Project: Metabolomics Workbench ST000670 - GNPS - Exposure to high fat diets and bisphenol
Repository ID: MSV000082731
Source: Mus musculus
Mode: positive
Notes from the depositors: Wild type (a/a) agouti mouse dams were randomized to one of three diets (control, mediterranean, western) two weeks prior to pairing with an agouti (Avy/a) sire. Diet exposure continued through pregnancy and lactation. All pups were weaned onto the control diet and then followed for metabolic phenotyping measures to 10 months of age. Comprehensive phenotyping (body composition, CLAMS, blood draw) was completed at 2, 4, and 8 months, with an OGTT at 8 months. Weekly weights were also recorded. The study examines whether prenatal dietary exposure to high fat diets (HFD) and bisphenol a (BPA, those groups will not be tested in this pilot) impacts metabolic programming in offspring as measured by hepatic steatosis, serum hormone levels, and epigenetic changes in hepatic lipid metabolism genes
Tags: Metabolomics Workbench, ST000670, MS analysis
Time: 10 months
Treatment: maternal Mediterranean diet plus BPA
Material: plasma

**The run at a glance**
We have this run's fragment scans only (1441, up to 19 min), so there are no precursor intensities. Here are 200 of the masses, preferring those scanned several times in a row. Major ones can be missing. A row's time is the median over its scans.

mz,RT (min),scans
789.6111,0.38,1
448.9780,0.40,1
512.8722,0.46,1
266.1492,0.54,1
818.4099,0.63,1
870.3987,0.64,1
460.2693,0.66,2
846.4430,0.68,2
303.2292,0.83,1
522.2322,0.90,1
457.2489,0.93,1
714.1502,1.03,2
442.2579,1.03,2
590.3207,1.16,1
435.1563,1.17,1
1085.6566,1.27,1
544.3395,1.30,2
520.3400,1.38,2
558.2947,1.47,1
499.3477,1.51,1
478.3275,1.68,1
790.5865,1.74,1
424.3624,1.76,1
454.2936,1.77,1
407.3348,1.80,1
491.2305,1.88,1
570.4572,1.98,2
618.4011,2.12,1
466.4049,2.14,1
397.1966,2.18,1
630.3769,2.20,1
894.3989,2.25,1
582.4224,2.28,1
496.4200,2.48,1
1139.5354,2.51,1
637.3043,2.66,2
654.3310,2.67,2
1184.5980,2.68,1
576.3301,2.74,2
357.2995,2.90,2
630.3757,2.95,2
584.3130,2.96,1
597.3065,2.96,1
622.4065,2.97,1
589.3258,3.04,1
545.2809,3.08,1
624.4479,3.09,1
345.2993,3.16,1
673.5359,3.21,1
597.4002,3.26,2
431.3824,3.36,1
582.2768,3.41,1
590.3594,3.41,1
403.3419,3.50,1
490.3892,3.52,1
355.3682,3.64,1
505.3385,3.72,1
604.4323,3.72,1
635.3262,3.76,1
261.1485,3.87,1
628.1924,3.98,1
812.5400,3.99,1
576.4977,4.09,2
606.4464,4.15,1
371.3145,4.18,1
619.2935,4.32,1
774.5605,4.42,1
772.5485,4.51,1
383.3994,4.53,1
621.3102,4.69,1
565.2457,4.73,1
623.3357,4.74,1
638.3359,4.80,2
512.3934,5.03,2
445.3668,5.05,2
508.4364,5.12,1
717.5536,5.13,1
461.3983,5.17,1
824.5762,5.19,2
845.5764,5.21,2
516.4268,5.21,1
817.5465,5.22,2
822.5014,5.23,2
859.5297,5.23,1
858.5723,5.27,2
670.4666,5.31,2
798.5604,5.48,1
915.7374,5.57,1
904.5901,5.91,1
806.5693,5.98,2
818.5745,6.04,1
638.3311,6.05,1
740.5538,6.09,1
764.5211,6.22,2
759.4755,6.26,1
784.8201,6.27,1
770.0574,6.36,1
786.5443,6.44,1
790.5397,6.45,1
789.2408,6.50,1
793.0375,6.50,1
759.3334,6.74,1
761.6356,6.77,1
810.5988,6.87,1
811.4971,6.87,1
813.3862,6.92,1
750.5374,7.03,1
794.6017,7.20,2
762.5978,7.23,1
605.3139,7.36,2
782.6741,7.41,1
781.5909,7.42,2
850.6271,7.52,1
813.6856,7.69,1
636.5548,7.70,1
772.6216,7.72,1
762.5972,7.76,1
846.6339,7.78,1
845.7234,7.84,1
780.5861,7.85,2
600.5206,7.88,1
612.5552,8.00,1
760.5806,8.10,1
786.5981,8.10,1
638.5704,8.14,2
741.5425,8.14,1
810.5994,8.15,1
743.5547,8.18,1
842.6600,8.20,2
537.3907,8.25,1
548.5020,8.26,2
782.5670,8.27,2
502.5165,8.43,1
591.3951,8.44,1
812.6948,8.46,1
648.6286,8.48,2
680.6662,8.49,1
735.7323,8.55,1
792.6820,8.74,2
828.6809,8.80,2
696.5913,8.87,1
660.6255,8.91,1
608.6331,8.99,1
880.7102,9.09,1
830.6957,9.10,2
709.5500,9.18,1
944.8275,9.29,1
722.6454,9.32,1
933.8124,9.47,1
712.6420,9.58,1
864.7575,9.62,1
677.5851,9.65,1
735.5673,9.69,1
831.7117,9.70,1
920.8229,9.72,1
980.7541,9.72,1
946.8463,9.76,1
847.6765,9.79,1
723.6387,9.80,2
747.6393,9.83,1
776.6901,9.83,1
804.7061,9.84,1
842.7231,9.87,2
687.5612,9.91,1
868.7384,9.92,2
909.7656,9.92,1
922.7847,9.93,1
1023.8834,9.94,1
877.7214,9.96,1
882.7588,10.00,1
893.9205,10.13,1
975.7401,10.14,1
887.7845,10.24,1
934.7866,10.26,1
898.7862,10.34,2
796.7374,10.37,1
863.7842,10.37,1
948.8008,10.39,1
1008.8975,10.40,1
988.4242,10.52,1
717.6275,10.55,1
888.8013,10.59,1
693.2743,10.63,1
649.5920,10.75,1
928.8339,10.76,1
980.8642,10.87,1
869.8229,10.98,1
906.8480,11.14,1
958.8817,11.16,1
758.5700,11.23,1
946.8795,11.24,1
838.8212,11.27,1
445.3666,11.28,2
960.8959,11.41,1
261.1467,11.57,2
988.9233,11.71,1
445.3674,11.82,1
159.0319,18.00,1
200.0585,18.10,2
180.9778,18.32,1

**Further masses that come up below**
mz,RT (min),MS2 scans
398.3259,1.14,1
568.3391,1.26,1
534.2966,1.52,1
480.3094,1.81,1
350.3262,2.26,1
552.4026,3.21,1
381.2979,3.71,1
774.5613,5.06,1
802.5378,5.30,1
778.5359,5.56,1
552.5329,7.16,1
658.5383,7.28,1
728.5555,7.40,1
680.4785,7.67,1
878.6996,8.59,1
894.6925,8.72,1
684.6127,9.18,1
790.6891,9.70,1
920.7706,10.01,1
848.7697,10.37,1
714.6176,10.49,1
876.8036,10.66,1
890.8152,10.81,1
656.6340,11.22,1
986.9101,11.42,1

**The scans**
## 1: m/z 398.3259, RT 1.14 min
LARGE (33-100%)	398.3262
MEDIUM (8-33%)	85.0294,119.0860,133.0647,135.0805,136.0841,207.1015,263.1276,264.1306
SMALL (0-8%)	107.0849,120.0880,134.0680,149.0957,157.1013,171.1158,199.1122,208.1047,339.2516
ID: Level 3: CAR 16:1 | C23H43NO4 | [M+H]+.
Peak formulas, by exact mass:
- 85.0294: C4H5O2+
- 107.0849: C8H11+
- 119.0860: C9H11+
- 133.0647: C9H9O+
- 135.0805: C9H11O+
- 149.0957: C10H13O+
- 157.1013: C12H13+
- 171.1158: C13H15+
- 199.1122: C14H15O+
- 207.1015: C12H15O3+
- 339.2516: C20H35O4+ loss of C3H9N
- 398.3262: C23H44NO4+ precursor

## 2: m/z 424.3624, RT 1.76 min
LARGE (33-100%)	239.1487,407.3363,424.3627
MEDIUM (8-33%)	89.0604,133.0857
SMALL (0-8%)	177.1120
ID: Likely Laureth-5, CCCCCCCCCCCCOCCOCCOCCOCCOCCO or a close isomer (C22H46O6, [M+NH4]+).
Peak formulas, by exact mass:
- 239.1487: C10H23O6+
- 407.3363: C22H47O6+ loss of NH3
- 424.3627: C22H50NO6+ precursor

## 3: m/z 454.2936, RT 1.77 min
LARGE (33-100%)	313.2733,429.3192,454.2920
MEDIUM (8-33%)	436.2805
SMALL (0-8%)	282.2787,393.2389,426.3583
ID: [M+H]+ of LPE 16:0, C21H44NO7P (rule-based lipid annotation).
Peak formulas, by exact mass:
- 282.2787: C18H36NO+
- 313.2733: C19H37O3+
- 393.2389: C19H38O6P+ loss of C2H7NO
- 436.2805: C21H43NO6P+ loss of H2O
- 454.2920: C21H45NO7P+ precursor

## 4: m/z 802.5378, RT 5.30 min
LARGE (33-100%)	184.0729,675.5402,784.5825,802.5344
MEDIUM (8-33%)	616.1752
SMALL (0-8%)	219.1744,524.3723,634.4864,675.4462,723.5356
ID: Fragments are those of a phosphatidylcholine. Mass fits PC 38:8, C46H76NO8P, as [M+H]+.
Peak formulas, by exact mass:
- 184.0729: C5H15NO4P+
- 219.1744: C15H23O+
- 634.4864: C41H64NO4+
- 802.5344: C46H77NO8P+ precursor

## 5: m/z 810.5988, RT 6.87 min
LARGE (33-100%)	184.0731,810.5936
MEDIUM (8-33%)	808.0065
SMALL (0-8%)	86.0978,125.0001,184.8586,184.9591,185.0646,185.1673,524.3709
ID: Level 3: PC 38:4 | C46H84NO8P | [M+H]+.
Peak formulas, by exact mass:
- 125.0001: C2H6O4P+
- 184.0731: C5H15NO4P+
- 524.3709: C26H55NO7P+
- 810.5936: C46H85NO8P+ precursor

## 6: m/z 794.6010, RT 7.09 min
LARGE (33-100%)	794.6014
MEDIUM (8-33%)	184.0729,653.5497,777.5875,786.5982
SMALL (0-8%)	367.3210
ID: Lipid: PC O-38:5 (C46H84NO7P, [M+H]+). Only the total of carbons and double bonds is known.
Peak formulas, by exact mass:
- 184.0729: C5H15NO4P+
- 367.3210: C23H43O3+
- 794.6014: C46H85NO7P+ precursor

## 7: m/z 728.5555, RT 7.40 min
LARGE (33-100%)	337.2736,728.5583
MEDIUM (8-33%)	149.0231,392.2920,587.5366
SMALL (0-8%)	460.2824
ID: A weak lead: PE O-36:3, C41H78NO7P, [M+H]+.
Peak formulas, by exact mass:
- 149.0231: C8H5O3+
- 337.2736: C21H37O3+
- 392.2920: C20H43NO4P+
- 460.2824: C23H43NO6P+
- 587.5366: C39H71O3+
- 728.5583: C41H79NO7P+ precursor

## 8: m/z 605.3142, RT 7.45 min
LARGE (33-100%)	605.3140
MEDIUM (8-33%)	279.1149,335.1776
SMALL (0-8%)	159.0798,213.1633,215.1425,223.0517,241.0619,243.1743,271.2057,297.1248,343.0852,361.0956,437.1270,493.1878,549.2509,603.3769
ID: [M+H]+, C33H50O6P2, CC(C)(C)c1ccc(OP2OCC3(CO2)COP(Oc2ccc(C(C)(C)C)cc2C(C)(C)C)OC3)c(C(C)(C)C)c1, Bis (2,4-di-tert-butylphenyl) pentaerythritol diphosphite [level 2].
Peak formulas, by exact mass:
- 159.0798: C11H11O+
- 213.1633: C16H21+
- 215.1425: C15H19O+
- 223.0517: C11H12O3P+
- 243.1743: C17H23O+
- 271.2057: C19H27O+
- 279.1149: C15H20O3P+
- 335.1776: C19H28O3P+
- 605.3140: C33H51O6P2+ precursor

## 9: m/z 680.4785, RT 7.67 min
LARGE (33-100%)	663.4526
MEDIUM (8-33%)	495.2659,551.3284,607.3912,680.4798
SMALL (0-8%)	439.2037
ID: [M+NH4]+ of C42H63O4P, probably Tris(2,4-di-tert-butylphenyl)phosphate, CC(C)(C)c1ccc(OP(=O)(Oc2ccc(C(C)(C)C)cc2C(C)(C)C)Oc2ccc(C(C)(C)C)cc2C(C)(C)C)c(C(C)(C)C)c1.
Chance of each structure for C42H63O4P [M+NH4]+:
- Tris(2,4-di-tert-butylphenyl)phosphate, CC(C)(C)c1ccc(OP(=O)(Oc2ccc(C(C)(C)C)cc2C(C)(C)C)Oc2ccc(C(C)(C)C)cc2C(C)(C)C)c(C(C)(C)C)c1, p=0.73
- tris(3,5-ditert-butylphenyl) phosphate, CC(C)(C)c1cc(OP(=O)(Oc2cc(C(C)(C)C)cc(C(C)(C)C)c2)Oc2cc(C(C)(C)C)cc(C(C)(C)C)c2)cc(C(C)(C)C)c1, p=0.04
- other, p=0.23
Peak formulas, by exact mass:
- 439.2037: C26H32O4P+
- 495.2659: C30H40O4P+
- 551.3284: C34H48O4P+
- 607.3912: C38H56O4P+ loss of C4H11N
- 663.4526: C42H64O4P+ loss of NH3
- 680.4798: C42H67NO4P+ precursor

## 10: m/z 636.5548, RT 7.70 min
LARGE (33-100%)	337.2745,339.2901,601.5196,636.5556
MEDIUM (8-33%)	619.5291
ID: DG 18:1_18:2, C39H70O5, [M+NH4]+; diacylglycerol by its class-specific fragments.
Peak formulas, by exact mass:
- 337.2745: C21H37O3+
- 339.2901: C21H39O3+
- 601.5196: C39H69O4+ loss of H2O + NH3
- 619.5291: C39H71O5+ loss of NH3
- 636.5556: C39H74NO5+ precursor

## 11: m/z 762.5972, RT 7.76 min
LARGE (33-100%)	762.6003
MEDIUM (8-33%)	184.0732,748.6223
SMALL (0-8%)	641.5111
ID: Likely the lipid PC 34:0 (C42H84NO8P, [M+H]+).
Peak formulas, by exact mass:
- 184.0732: C5H15NO4P+
- 641.5111: C34H74O8P+
- 762.6003: C42H85NO8P+ precursor

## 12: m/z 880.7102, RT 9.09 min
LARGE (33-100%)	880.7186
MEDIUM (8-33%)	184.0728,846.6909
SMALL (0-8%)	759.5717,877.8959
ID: [M+H]+ of PC O-44:4, C52H98NO7P (rule-based lipid annotation).
Peak formulas, by exact mass:
- 184.0728: C5H15NO4P+
- 846.6909: C52H95O6P+•
- 880.7186: C52H99NO7P+ precursor

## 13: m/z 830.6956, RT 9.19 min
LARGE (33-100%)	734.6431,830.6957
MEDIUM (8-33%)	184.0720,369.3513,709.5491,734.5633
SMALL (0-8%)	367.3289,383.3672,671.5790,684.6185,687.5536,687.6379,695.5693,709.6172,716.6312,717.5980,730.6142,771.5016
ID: Level 3: PC O-40:1 | C48H96NO7P | [M+H]+.
Peak formulas, by exact mass:
- 369.3513: C27H45+
- 383.3672: C28H47+
- 716.6312: C42H87NO5P+
- 717.5980: C45H82O4P+
- 730.6142: C42H85NO6P+
- 734.6431: C42H89NO6P+ loss of C6H8O
- 830.6957: C48H97NO7P+ precursor

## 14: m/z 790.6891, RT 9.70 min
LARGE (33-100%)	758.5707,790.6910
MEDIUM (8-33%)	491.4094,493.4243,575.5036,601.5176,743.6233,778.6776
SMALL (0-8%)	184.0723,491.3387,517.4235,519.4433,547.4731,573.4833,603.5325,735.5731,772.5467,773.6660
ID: triacylglycerol; TG 46:3; C49H88O6; [M+NH4]+.
Peak formulas, by exact mass:
- 491.4094: C31H55O4+
- 493.4243: C31H57O4+
- 517.4235: C33H57O4+
- 519.4433: C33H59O4+
- 547.4731: C35H63O4+
- 575.5036: C37H67O4+
- 601.5176: C39H69O4+
- 603.5325: C39H71O4+
- 773.6660: C49H89O6+ loss of NH3
- 790.6910: C49H92NO6+ precursor

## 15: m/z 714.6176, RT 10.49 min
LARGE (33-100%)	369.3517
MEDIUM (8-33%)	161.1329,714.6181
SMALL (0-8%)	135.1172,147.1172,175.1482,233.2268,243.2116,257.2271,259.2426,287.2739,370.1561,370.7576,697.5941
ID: cholesteryl ester; CE 22:6; C49H76O2; [M+NH4]+.
Peak formulas, by exact mass:
- 135.1172: C10H15+
- 147.1172: C11H15+
- 161.1329: C12H17+
- 175.1482: C13H19+
- 233.2268: C17H29+
- 243.2116: C18H27+
- 257.2271: C19H29+
- 259.2426: C19H31+
- 287.2739: C21H35+
- 369.3517: C27H45+
- 697.5941: C49H77O2+ loss of NH3
- 714.6181: C49H80NO2+ precursor

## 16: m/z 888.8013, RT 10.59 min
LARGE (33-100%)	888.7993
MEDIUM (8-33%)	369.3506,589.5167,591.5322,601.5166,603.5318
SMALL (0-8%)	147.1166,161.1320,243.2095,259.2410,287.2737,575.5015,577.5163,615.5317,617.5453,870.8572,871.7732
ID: triacylglycerol; TG 53:3; C56H102O6; [M+NH4]+.
Peak formulas, by exact mass:
- 147.1166: C11H15+
- 161.1320: C12H17+
- 243.2095: C18H27+
- 259.2410: C19H31+
- 287.2737: C21H35+
- 369.3506: C27H45+
- 575.5015: C37H67O4+
- 577.5163: C37H69O4+
- 589.5167: C38H69O4+
- 591.5322: C38H71O4+
- 601.5166: C39H69O4+
- 603.5318: C39H71O4+
- 615.5317: C40H71O4+
- 871.7732: C56H103O6+ loss of NH3
- 888.7993: C56H106NO6+ precursor

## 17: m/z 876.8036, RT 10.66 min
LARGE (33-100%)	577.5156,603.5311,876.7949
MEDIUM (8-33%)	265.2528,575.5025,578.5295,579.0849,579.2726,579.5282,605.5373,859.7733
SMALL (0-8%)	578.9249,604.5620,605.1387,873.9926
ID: triacylglycerol; TG 52:2; C55H102O6; [M+NH4]+.
Peak formulas, by exact mass:
- 265.2528: C18H33O+
- 575.5025: C37H67O4+
- 577.5156: C37H69O4+
- 603.5311: C39H71O4+
- 859.7733: C55H103O6+ loss of NH3
- 876.7949: C55H106NO6+ precursor

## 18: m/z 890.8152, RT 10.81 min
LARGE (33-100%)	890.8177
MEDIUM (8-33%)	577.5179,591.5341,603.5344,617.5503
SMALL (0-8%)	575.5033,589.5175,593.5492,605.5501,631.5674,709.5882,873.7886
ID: Level 3: TG 53:2 | C56H104O6 | [M+NH4]+.
Peak formulas, by exact mass:
- 575.5033: C37H67O4+
- 577.5179: C37H69O4+
- 589.5175: C38H69O4+
- 591.5341: C38H71O4+
- 593.5492: C38H73O4+
- 603.5344: C39H71O4+
- 605.5501: C39H73O4+
- 617.5503: C40H73O4+
- 631.5674: C41H75O4+
- 873.7886: C56H105O6+ loss of NH3
- 890.8177: C56H108NO6+ precursor

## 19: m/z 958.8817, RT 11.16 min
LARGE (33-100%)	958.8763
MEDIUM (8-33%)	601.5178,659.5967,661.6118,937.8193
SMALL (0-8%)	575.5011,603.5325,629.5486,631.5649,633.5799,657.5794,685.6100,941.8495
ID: Level 3: TG 58:3 | C61H112O6 | [M+NH4]+.
Peak formulas, by exact mass:
- 575.5011: C37H67O4+
- 601.5178: C39H69O4+
- 603.5325: C39H71O4+
- 629.5486: C41H73O4+
- 631.5649: C41H75O4+
- 633.5799: C41H77O4+
- 657.5794: C43H77O4+
- 659.5967: C43H79O4+
- 661.6118: C43H81O4+
- 685.6100: C45H81O4+
- 941.8495: C61H113O6+ loss of NH3
- 958.8763: C61H116NO6+ precursor

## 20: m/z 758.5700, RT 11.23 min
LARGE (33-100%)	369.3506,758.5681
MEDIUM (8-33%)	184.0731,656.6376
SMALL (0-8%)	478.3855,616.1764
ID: Likely the lipid PC 34:2 (C42H80NO8P, [M+H]+).
Peak formulas, by exact mass:
- 184.0731: C5H15NO4P+
- 369.3506: C27H45+
- 758.5681: C42H81NO8P+ precursor

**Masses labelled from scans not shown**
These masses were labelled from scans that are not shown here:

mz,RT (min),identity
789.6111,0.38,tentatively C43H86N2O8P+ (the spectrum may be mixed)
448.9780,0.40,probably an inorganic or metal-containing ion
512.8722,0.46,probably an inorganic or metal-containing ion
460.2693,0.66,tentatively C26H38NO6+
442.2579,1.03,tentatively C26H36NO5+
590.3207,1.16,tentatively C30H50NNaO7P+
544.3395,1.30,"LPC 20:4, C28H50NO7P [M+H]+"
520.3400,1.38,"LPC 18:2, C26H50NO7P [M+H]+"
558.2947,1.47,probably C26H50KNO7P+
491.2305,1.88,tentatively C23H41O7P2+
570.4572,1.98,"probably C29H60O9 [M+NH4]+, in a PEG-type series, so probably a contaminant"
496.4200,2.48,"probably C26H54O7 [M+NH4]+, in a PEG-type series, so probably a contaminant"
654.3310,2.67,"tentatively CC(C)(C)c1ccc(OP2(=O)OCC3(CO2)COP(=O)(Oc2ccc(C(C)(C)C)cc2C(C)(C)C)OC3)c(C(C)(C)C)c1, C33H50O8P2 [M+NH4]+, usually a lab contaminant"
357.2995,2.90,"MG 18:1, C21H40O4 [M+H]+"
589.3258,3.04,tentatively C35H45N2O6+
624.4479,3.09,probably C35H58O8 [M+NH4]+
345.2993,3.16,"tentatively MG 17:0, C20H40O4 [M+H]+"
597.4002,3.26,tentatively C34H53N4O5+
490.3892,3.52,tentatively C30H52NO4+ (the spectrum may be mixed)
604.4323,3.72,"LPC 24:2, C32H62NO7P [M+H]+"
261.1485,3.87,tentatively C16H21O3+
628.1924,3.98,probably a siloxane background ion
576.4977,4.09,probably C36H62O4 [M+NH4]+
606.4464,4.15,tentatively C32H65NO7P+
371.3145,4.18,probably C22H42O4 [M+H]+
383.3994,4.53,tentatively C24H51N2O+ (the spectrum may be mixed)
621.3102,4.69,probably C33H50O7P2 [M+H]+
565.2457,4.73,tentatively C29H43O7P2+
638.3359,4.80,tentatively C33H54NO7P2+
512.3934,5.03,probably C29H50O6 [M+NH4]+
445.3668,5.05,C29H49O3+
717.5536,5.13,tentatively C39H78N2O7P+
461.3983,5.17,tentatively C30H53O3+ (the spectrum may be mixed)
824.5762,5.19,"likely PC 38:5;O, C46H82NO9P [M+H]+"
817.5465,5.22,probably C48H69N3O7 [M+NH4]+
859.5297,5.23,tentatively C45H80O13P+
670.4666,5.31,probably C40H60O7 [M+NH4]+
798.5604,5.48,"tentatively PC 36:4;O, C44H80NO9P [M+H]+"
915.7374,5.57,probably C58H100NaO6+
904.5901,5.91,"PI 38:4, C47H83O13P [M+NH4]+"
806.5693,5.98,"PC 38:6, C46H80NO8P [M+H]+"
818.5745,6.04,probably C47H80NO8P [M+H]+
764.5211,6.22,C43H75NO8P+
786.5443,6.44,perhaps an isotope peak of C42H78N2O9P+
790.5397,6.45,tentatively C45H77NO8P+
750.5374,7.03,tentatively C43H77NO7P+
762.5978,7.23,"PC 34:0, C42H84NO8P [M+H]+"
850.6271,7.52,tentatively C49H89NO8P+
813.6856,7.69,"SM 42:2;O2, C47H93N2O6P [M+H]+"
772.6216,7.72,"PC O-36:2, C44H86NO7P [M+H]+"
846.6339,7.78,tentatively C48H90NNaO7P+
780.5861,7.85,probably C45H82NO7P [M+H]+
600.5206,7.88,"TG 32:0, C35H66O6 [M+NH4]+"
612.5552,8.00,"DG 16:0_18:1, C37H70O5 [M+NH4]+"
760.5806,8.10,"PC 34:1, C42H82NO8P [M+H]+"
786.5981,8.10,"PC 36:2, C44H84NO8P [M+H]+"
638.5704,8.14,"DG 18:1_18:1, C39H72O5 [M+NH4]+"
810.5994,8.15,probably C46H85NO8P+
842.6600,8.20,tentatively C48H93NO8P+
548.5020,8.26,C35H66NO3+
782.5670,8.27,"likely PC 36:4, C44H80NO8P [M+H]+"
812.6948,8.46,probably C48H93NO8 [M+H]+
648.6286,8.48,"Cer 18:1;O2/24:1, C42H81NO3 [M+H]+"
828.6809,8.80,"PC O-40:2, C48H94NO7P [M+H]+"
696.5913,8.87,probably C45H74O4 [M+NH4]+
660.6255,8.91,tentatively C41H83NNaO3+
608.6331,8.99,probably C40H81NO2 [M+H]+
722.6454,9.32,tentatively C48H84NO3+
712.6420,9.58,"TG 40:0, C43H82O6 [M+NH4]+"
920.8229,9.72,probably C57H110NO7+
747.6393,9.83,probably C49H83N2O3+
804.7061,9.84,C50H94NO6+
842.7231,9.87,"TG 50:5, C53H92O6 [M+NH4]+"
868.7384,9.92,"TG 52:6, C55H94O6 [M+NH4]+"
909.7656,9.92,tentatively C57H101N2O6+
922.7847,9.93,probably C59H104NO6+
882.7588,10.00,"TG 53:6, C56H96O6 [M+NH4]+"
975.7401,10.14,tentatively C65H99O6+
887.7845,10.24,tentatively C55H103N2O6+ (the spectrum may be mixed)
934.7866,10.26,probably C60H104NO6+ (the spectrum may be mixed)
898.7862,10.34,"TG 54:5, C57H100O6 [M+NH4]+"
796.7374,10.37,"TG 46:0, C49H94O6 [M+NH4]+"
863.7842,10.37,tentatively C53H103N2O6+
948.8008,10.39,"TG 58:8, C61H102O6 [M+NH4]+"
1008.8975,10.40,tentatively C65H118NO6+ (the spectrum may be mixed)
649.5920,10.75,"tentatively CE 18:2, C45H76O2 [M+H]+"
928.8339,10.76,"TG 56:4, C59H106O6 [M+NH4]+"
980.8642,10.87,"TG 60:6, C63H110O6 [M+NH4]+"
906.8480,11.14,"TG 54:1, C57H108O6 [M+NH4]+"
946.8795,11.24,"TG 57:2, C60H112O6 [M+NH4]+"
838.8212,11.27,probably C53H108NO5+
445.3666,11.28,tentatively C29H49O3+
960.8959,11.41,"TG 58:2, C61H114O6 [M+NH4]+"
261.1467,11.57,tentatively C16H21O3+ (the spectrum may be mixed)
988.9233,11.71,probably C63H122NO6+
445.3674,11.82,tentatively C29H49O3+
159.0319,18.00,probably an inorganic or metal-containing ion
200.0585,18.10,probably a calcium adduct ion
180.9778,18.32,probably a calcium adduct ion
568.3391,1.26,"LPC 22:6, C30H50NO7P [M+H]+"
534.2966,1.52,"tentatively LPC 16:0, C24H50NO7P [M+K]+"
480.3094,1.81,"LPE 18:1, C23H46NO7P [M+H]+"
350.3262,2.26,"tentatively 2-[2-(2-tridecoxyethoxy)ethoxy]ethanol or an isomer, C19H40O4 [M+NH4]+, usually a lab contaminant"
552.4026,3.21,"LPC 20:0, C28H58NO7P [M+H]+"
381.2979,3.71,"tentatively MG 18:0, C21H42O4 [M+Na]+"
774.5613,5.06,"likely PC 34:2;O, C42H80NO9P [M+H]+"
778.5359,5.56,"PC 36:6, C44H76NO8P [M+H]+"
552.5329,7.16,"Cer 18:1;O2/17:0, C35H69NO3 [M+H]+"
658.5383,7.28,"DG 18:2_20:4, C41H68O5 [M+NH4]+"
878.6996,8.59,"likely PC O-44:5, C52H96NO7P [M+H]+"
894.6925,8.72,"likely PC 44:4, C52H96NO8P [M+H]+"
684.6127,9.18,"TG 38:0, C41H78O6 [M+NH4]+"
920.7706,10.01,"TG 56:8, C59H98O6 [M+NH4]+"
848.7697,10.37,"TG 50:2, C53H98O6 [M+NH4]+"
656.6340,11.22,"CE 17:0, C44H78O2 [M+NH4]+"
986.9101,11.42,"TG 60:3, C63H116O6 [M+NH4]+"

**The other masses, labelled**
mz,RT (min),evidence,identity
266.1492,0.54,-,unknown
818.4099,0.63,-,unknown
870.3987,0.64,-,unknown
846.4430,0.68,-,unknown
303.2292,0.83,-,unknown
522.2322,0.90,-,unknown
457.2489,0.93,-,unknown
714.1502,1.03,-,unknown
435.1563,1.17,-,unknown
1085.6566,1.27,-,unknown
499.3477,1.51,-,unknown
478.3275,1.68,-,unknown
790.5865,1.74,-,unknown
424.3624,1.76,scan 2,"likely Laureth-5 or an isomer, C22H46O6 [M+NH4]+, usually a lab contaminant"
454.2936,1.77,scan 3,"LPE 16:0, C21H44NO7P [M+H]+"
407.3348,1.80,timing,"probably [M+H]+ of the molecule that gives 424.3624 (likely Laureth-5 or an isomer), usually a lab contaminant"
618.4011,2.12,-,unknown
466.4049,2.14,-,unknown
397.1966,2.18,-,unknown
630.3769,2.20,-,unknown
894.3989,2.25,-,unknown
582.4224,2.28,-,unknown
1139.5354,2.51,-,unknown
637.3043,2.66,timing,"probably [M+H]+ of the molecule that gives 654.3310 (C33H50O8P2), usually a lab contaminant"
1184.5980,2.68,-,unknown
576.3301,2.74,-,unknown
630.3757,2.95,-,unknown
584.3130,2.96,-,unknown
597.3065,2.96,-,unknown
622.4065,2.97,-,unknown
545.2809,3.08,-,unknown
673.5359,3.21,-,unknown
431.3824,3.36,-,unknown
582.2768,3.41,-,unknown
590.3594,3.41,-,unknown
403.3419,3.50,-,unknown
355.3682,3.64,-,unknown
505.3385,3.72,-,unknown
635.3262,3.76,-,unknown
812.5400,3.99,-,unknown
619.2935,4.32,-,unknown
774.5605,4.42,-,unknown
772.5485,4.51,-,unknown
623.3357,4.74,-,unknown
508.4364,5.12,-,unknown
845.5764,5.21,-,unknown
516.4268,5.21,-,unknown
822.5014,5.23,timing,probably [M+Na]+ of the molecule that gives 817.5465 (C48H69N3O7)
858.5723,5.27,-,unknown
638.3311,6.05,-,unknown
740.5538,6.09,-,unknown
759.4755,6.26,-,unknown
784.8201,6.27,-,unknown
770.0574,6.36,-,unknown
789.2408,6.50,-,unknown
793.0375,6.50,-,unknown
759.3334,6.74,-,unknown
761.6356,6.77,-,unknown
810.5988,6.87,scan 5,"PC 38:4, C46H84NO8P [M+H]+"
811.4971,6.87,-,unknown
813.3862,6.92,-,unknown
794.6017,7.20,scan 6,"PC O-38:5, C46H84NO7P [M+H]+"
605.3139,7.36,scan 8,"putatively Bis (2,4-di-tert-butylphenyl) pentaerythritol diphosphite, C33H50O6P2 [M+H]+, usually a lab contaminant"
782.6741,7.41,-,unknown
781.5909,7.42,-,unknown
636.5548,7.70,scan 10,"DG 18:1_18:2, C39H70O5 [M+NH4]+"
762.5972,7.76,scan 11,"likely PC 34:0, C42H84NO8P [M+H]+"
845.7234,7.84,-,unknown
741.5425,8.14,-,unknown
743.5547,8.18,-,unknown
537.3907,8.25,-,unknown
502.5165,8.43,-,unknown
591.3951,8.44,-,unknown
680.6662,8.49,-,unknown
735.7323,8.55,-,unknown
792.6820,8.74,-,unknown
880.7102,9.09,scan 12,"PC O-44:4, C52H98NO7P [M+H]+"
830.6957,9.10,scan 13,"PC O-40:1, C48H96NO7P [M+H]+"
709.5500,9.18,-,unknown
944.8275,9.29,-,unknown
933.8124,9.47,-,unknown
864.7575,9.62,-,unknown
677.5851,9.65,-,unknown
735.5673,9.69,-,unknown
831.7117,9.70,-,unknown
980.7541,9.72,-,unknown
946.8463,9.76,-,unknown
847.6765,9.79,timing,probably [M+Na]+ of the molecule that gives 842.7231 (TG 50:5)
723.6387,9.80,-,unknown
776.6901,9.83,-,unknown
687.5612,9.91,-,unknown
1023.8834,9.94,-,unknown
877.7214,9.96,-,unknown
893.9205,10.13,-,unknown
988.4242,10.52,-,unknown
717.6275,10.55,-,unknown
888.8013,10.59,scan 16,"TG 53:3, C56H102O6 [M+NH4]+"
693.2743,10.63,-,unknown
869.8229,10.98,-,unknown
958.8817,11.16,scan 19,"TG 58:3, C61H112O6 [M+NH4]+"
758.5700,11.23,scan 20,"likely PC 34:2, C42H80NO8P [M+H]+"
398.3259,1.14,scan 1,"CAR 16:1, C23H43NO4 [M+H]+"
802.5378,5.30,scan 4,"PC 38:8, C46H76NO8P [M+H]+"
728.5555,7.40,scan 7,"tentatively PE O-36:3, C41H78NO7P [M+H]+"
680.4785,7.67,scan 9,"likely Tris(2,4-di-tert-butylphenyl)phosphate, C42H63O4P [M+NH4]+, usually a lab contaminant"
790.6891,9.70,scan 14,"TG 46:3, C49H88O6 [M+NH4]+"
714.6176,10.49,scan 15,"CE 22:6, C49H76O2 [M+NH4]+"
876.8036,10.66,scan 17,"TG 52:2, C55H102O6 [M+NH4]+"
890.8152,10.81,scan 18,"TG 53:2, C56H104O6 [M+NH4]+"

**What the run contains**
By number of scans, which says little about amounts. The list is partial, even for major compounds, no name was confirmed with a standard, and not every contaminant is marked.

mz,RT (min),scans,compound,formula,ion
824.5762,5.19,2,likely PC 38:5;O,C46H82NO9P,[M+H]+
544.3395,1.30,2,LPC 20:4,C28H50NO7P,[M+H]+
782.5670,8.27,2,likely PC 36:4,C44H80NO8P,[M+H]+
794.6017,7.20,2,PC O-38:5,C46H84NO7P,[M+H]+
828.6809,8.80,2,PC O-40:2,C48H94NO7P,[M+H]+
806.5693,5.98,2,PC 38:6,C46H80NO8P,[M+H]+
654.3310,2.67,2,"tentatively CC(C)(C)c1ccc(OP2(=O)OCC3(CO2)COP(=O)(Oc2ccc(C(C)(C)C)cc2C(C)(C)C)OC3)c(C(C)(C)C)c1, usually a lab contaminant",C33H50O8P2,[M+NH4]+
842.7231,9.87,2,TG 50:5,C53H92O6,[M+NH4]+
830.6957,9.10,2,PC O-40:1,C48H96NO7P,[M+H]+
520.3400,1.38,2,LPC 18:2,C26H50NO7P,[M+H]+
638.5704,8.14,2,DG 18:1_18:1,C39H72O5,[M+NH4]+
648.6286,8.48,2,Cer 18:1;O2/24:1,C42H81NO3,[M+H]+
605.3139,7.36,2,"putatively Bis (2,4-di-tert-butylphenyl) pentaerythritol diphosphite, usually a lab contaminant",C33H50O6P2,[M+H]+
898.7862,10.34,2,TG 54:5,C57H100O6,[M+NH4]+
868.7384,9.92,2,TG 52:6,C55H94O6,[M+NH4]+
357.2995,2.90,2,MG 18:1,C21H40O4,[M+H]+
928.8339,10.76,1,TG 56:4,C59H106O6,[M+NH4]+
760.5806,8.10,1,PC 34:1,C42H82NO8P,[M+H]+
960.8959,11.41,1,TG 58:2,C61H114O6,[M+NH4]+
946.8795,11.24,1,TG 57:2,C60H112O6,[M+NH4]+
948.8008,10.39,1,TG 58:8,C61H102O6,[M+NH4]+
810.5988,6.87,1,PC 38:4,C46H84NO8P,[M+H]+
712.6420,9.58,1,TG 40:0,C43H82O6,[M+NH4]+
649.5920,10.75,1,tentatively CE 18:2,C45H76O2,[M+H]+
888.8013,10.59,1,TG 53:3,C56H102O6,[M+NH4]+
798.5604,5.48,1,tentatively PC 36:4;O,C44H80NO9P,[M+H]+
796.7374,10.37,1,TG 46:0,C49H94O6,[M+NH4]+
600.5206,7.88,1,TG 32:0,C35H66O6,[M+NH4]+
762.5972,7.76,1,likely PC 34:0,C42H84NO8P,[M+H]+
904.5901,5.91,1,PI 38:4,C47H83O13P,[M+NH4]+
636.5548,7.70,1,DG 18:1_18:2,C39H70O5,[M+NH4]+
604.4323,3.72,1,LPC 24:2,C32H62NO7P,[M+H]+
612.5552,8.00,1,DG 16:0_18:1,C37H70O5,[M+NH4]+
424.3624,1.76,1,"likely Laureth-5 or an isomer, usually a lab contaminant",C22H46O6,[M+NH4]+
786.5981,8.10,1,PC 36:2,C44H84NO8P,[M+H]+
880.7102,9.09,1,PC O-44:4,C52H98NO7P,[M+H]+
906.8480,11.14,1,TG 54:1,C57H108O6,[M+NH4]+
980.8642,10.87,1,TG 60:6,C63H110O6,[M+NH4]+
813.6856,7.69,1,SM 42:2;O2,C47H93N2O6P,[M+H]+
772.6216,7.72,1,PC O-36:2,C44H86NO7P,[M+H]+
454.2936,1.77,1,LPE 16:0,C21H44NO7P,[M+H]+
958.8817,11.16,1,TG 58:3,C61H112O6,[M+NH4]+
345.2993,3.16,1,tentatively MG 17:0,C20H40O4,[M+H]+
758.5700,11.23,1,likely PC 34:2,C42H80NO8P,[M+H]+
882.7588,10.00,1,TG 53:6,C56H96O6,[M+NH4]+
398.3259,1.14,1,CAR 16:1,C23H43NO4,[M+H]+
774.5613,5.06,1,likely PC 34:2;O,C42H80NO9P,[M+H]+
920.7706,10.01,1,TG 56:8,C59H98O6,[M+NH4]+
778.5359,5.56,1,PC 36:6,C44H76NO8P,[M+H]+
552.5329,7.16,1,Cer 18:1;O2/17:0,C35H69NO3,[M+H]+
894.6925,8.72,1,likely PC 44:4,C52H96NO8P,[M+H]+
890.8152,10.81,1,TG 53:2,C56H104O6,[M+NH4]+
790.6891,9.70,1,TG 46:3,C49H88O6,[M+NH4]+
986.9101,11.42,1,TG 60:3,C63H116O6,[M+NH4]+
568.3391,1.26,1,LPC 22:6,C30H50NO7P,[M+H]+
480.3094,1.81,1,LPE 18:1,C23H46NO7P,[M+H]+
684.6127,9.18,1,TG 38:0,C41H78O6,[M+NH4]+
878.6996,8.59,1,likely PC O-44:5,C52H96NO7P,[M+H]+
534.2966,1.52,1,tentatively LPC 16:0,C24H50NO7P,[M+K]+
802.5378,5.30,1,PC 38:8,C46H76NO8P,[M+H]+
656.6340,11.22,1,CE 17:0,C44H78O2,[M+NH4]+
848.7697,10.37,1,TG 50:2,C53H98O6,[M+NH4]+
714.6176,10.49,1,CE 22:6,C49H76O2,[M+NH4]+
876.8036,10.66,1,TG 52:2,C55H102O6,[M+NH4]+
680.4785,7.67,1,"likely Tris(2,4-di-tert-butylphenyl)phosphate, usually a lab contaminant",C42H63O4P,[M+NH4]+
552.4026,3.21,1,LPC 20:0,C28H58NO7P,[M+H]+
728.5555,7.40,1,tentatively PE O-36:3,C41H78NO7P,[M+H]+
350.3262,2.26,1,"tentatively 2-[2-(2-tridecoxyethoxy)ethoxy]ethanol or an isomer, usually a lab contaminant",C19H40O4,[M+NH4]+
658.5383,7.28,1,DG 18:2_20:4,C41H68O5,[M+NH4]+
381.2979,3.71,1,tentatively MG 18:0,C21H42O4,[M+Na]+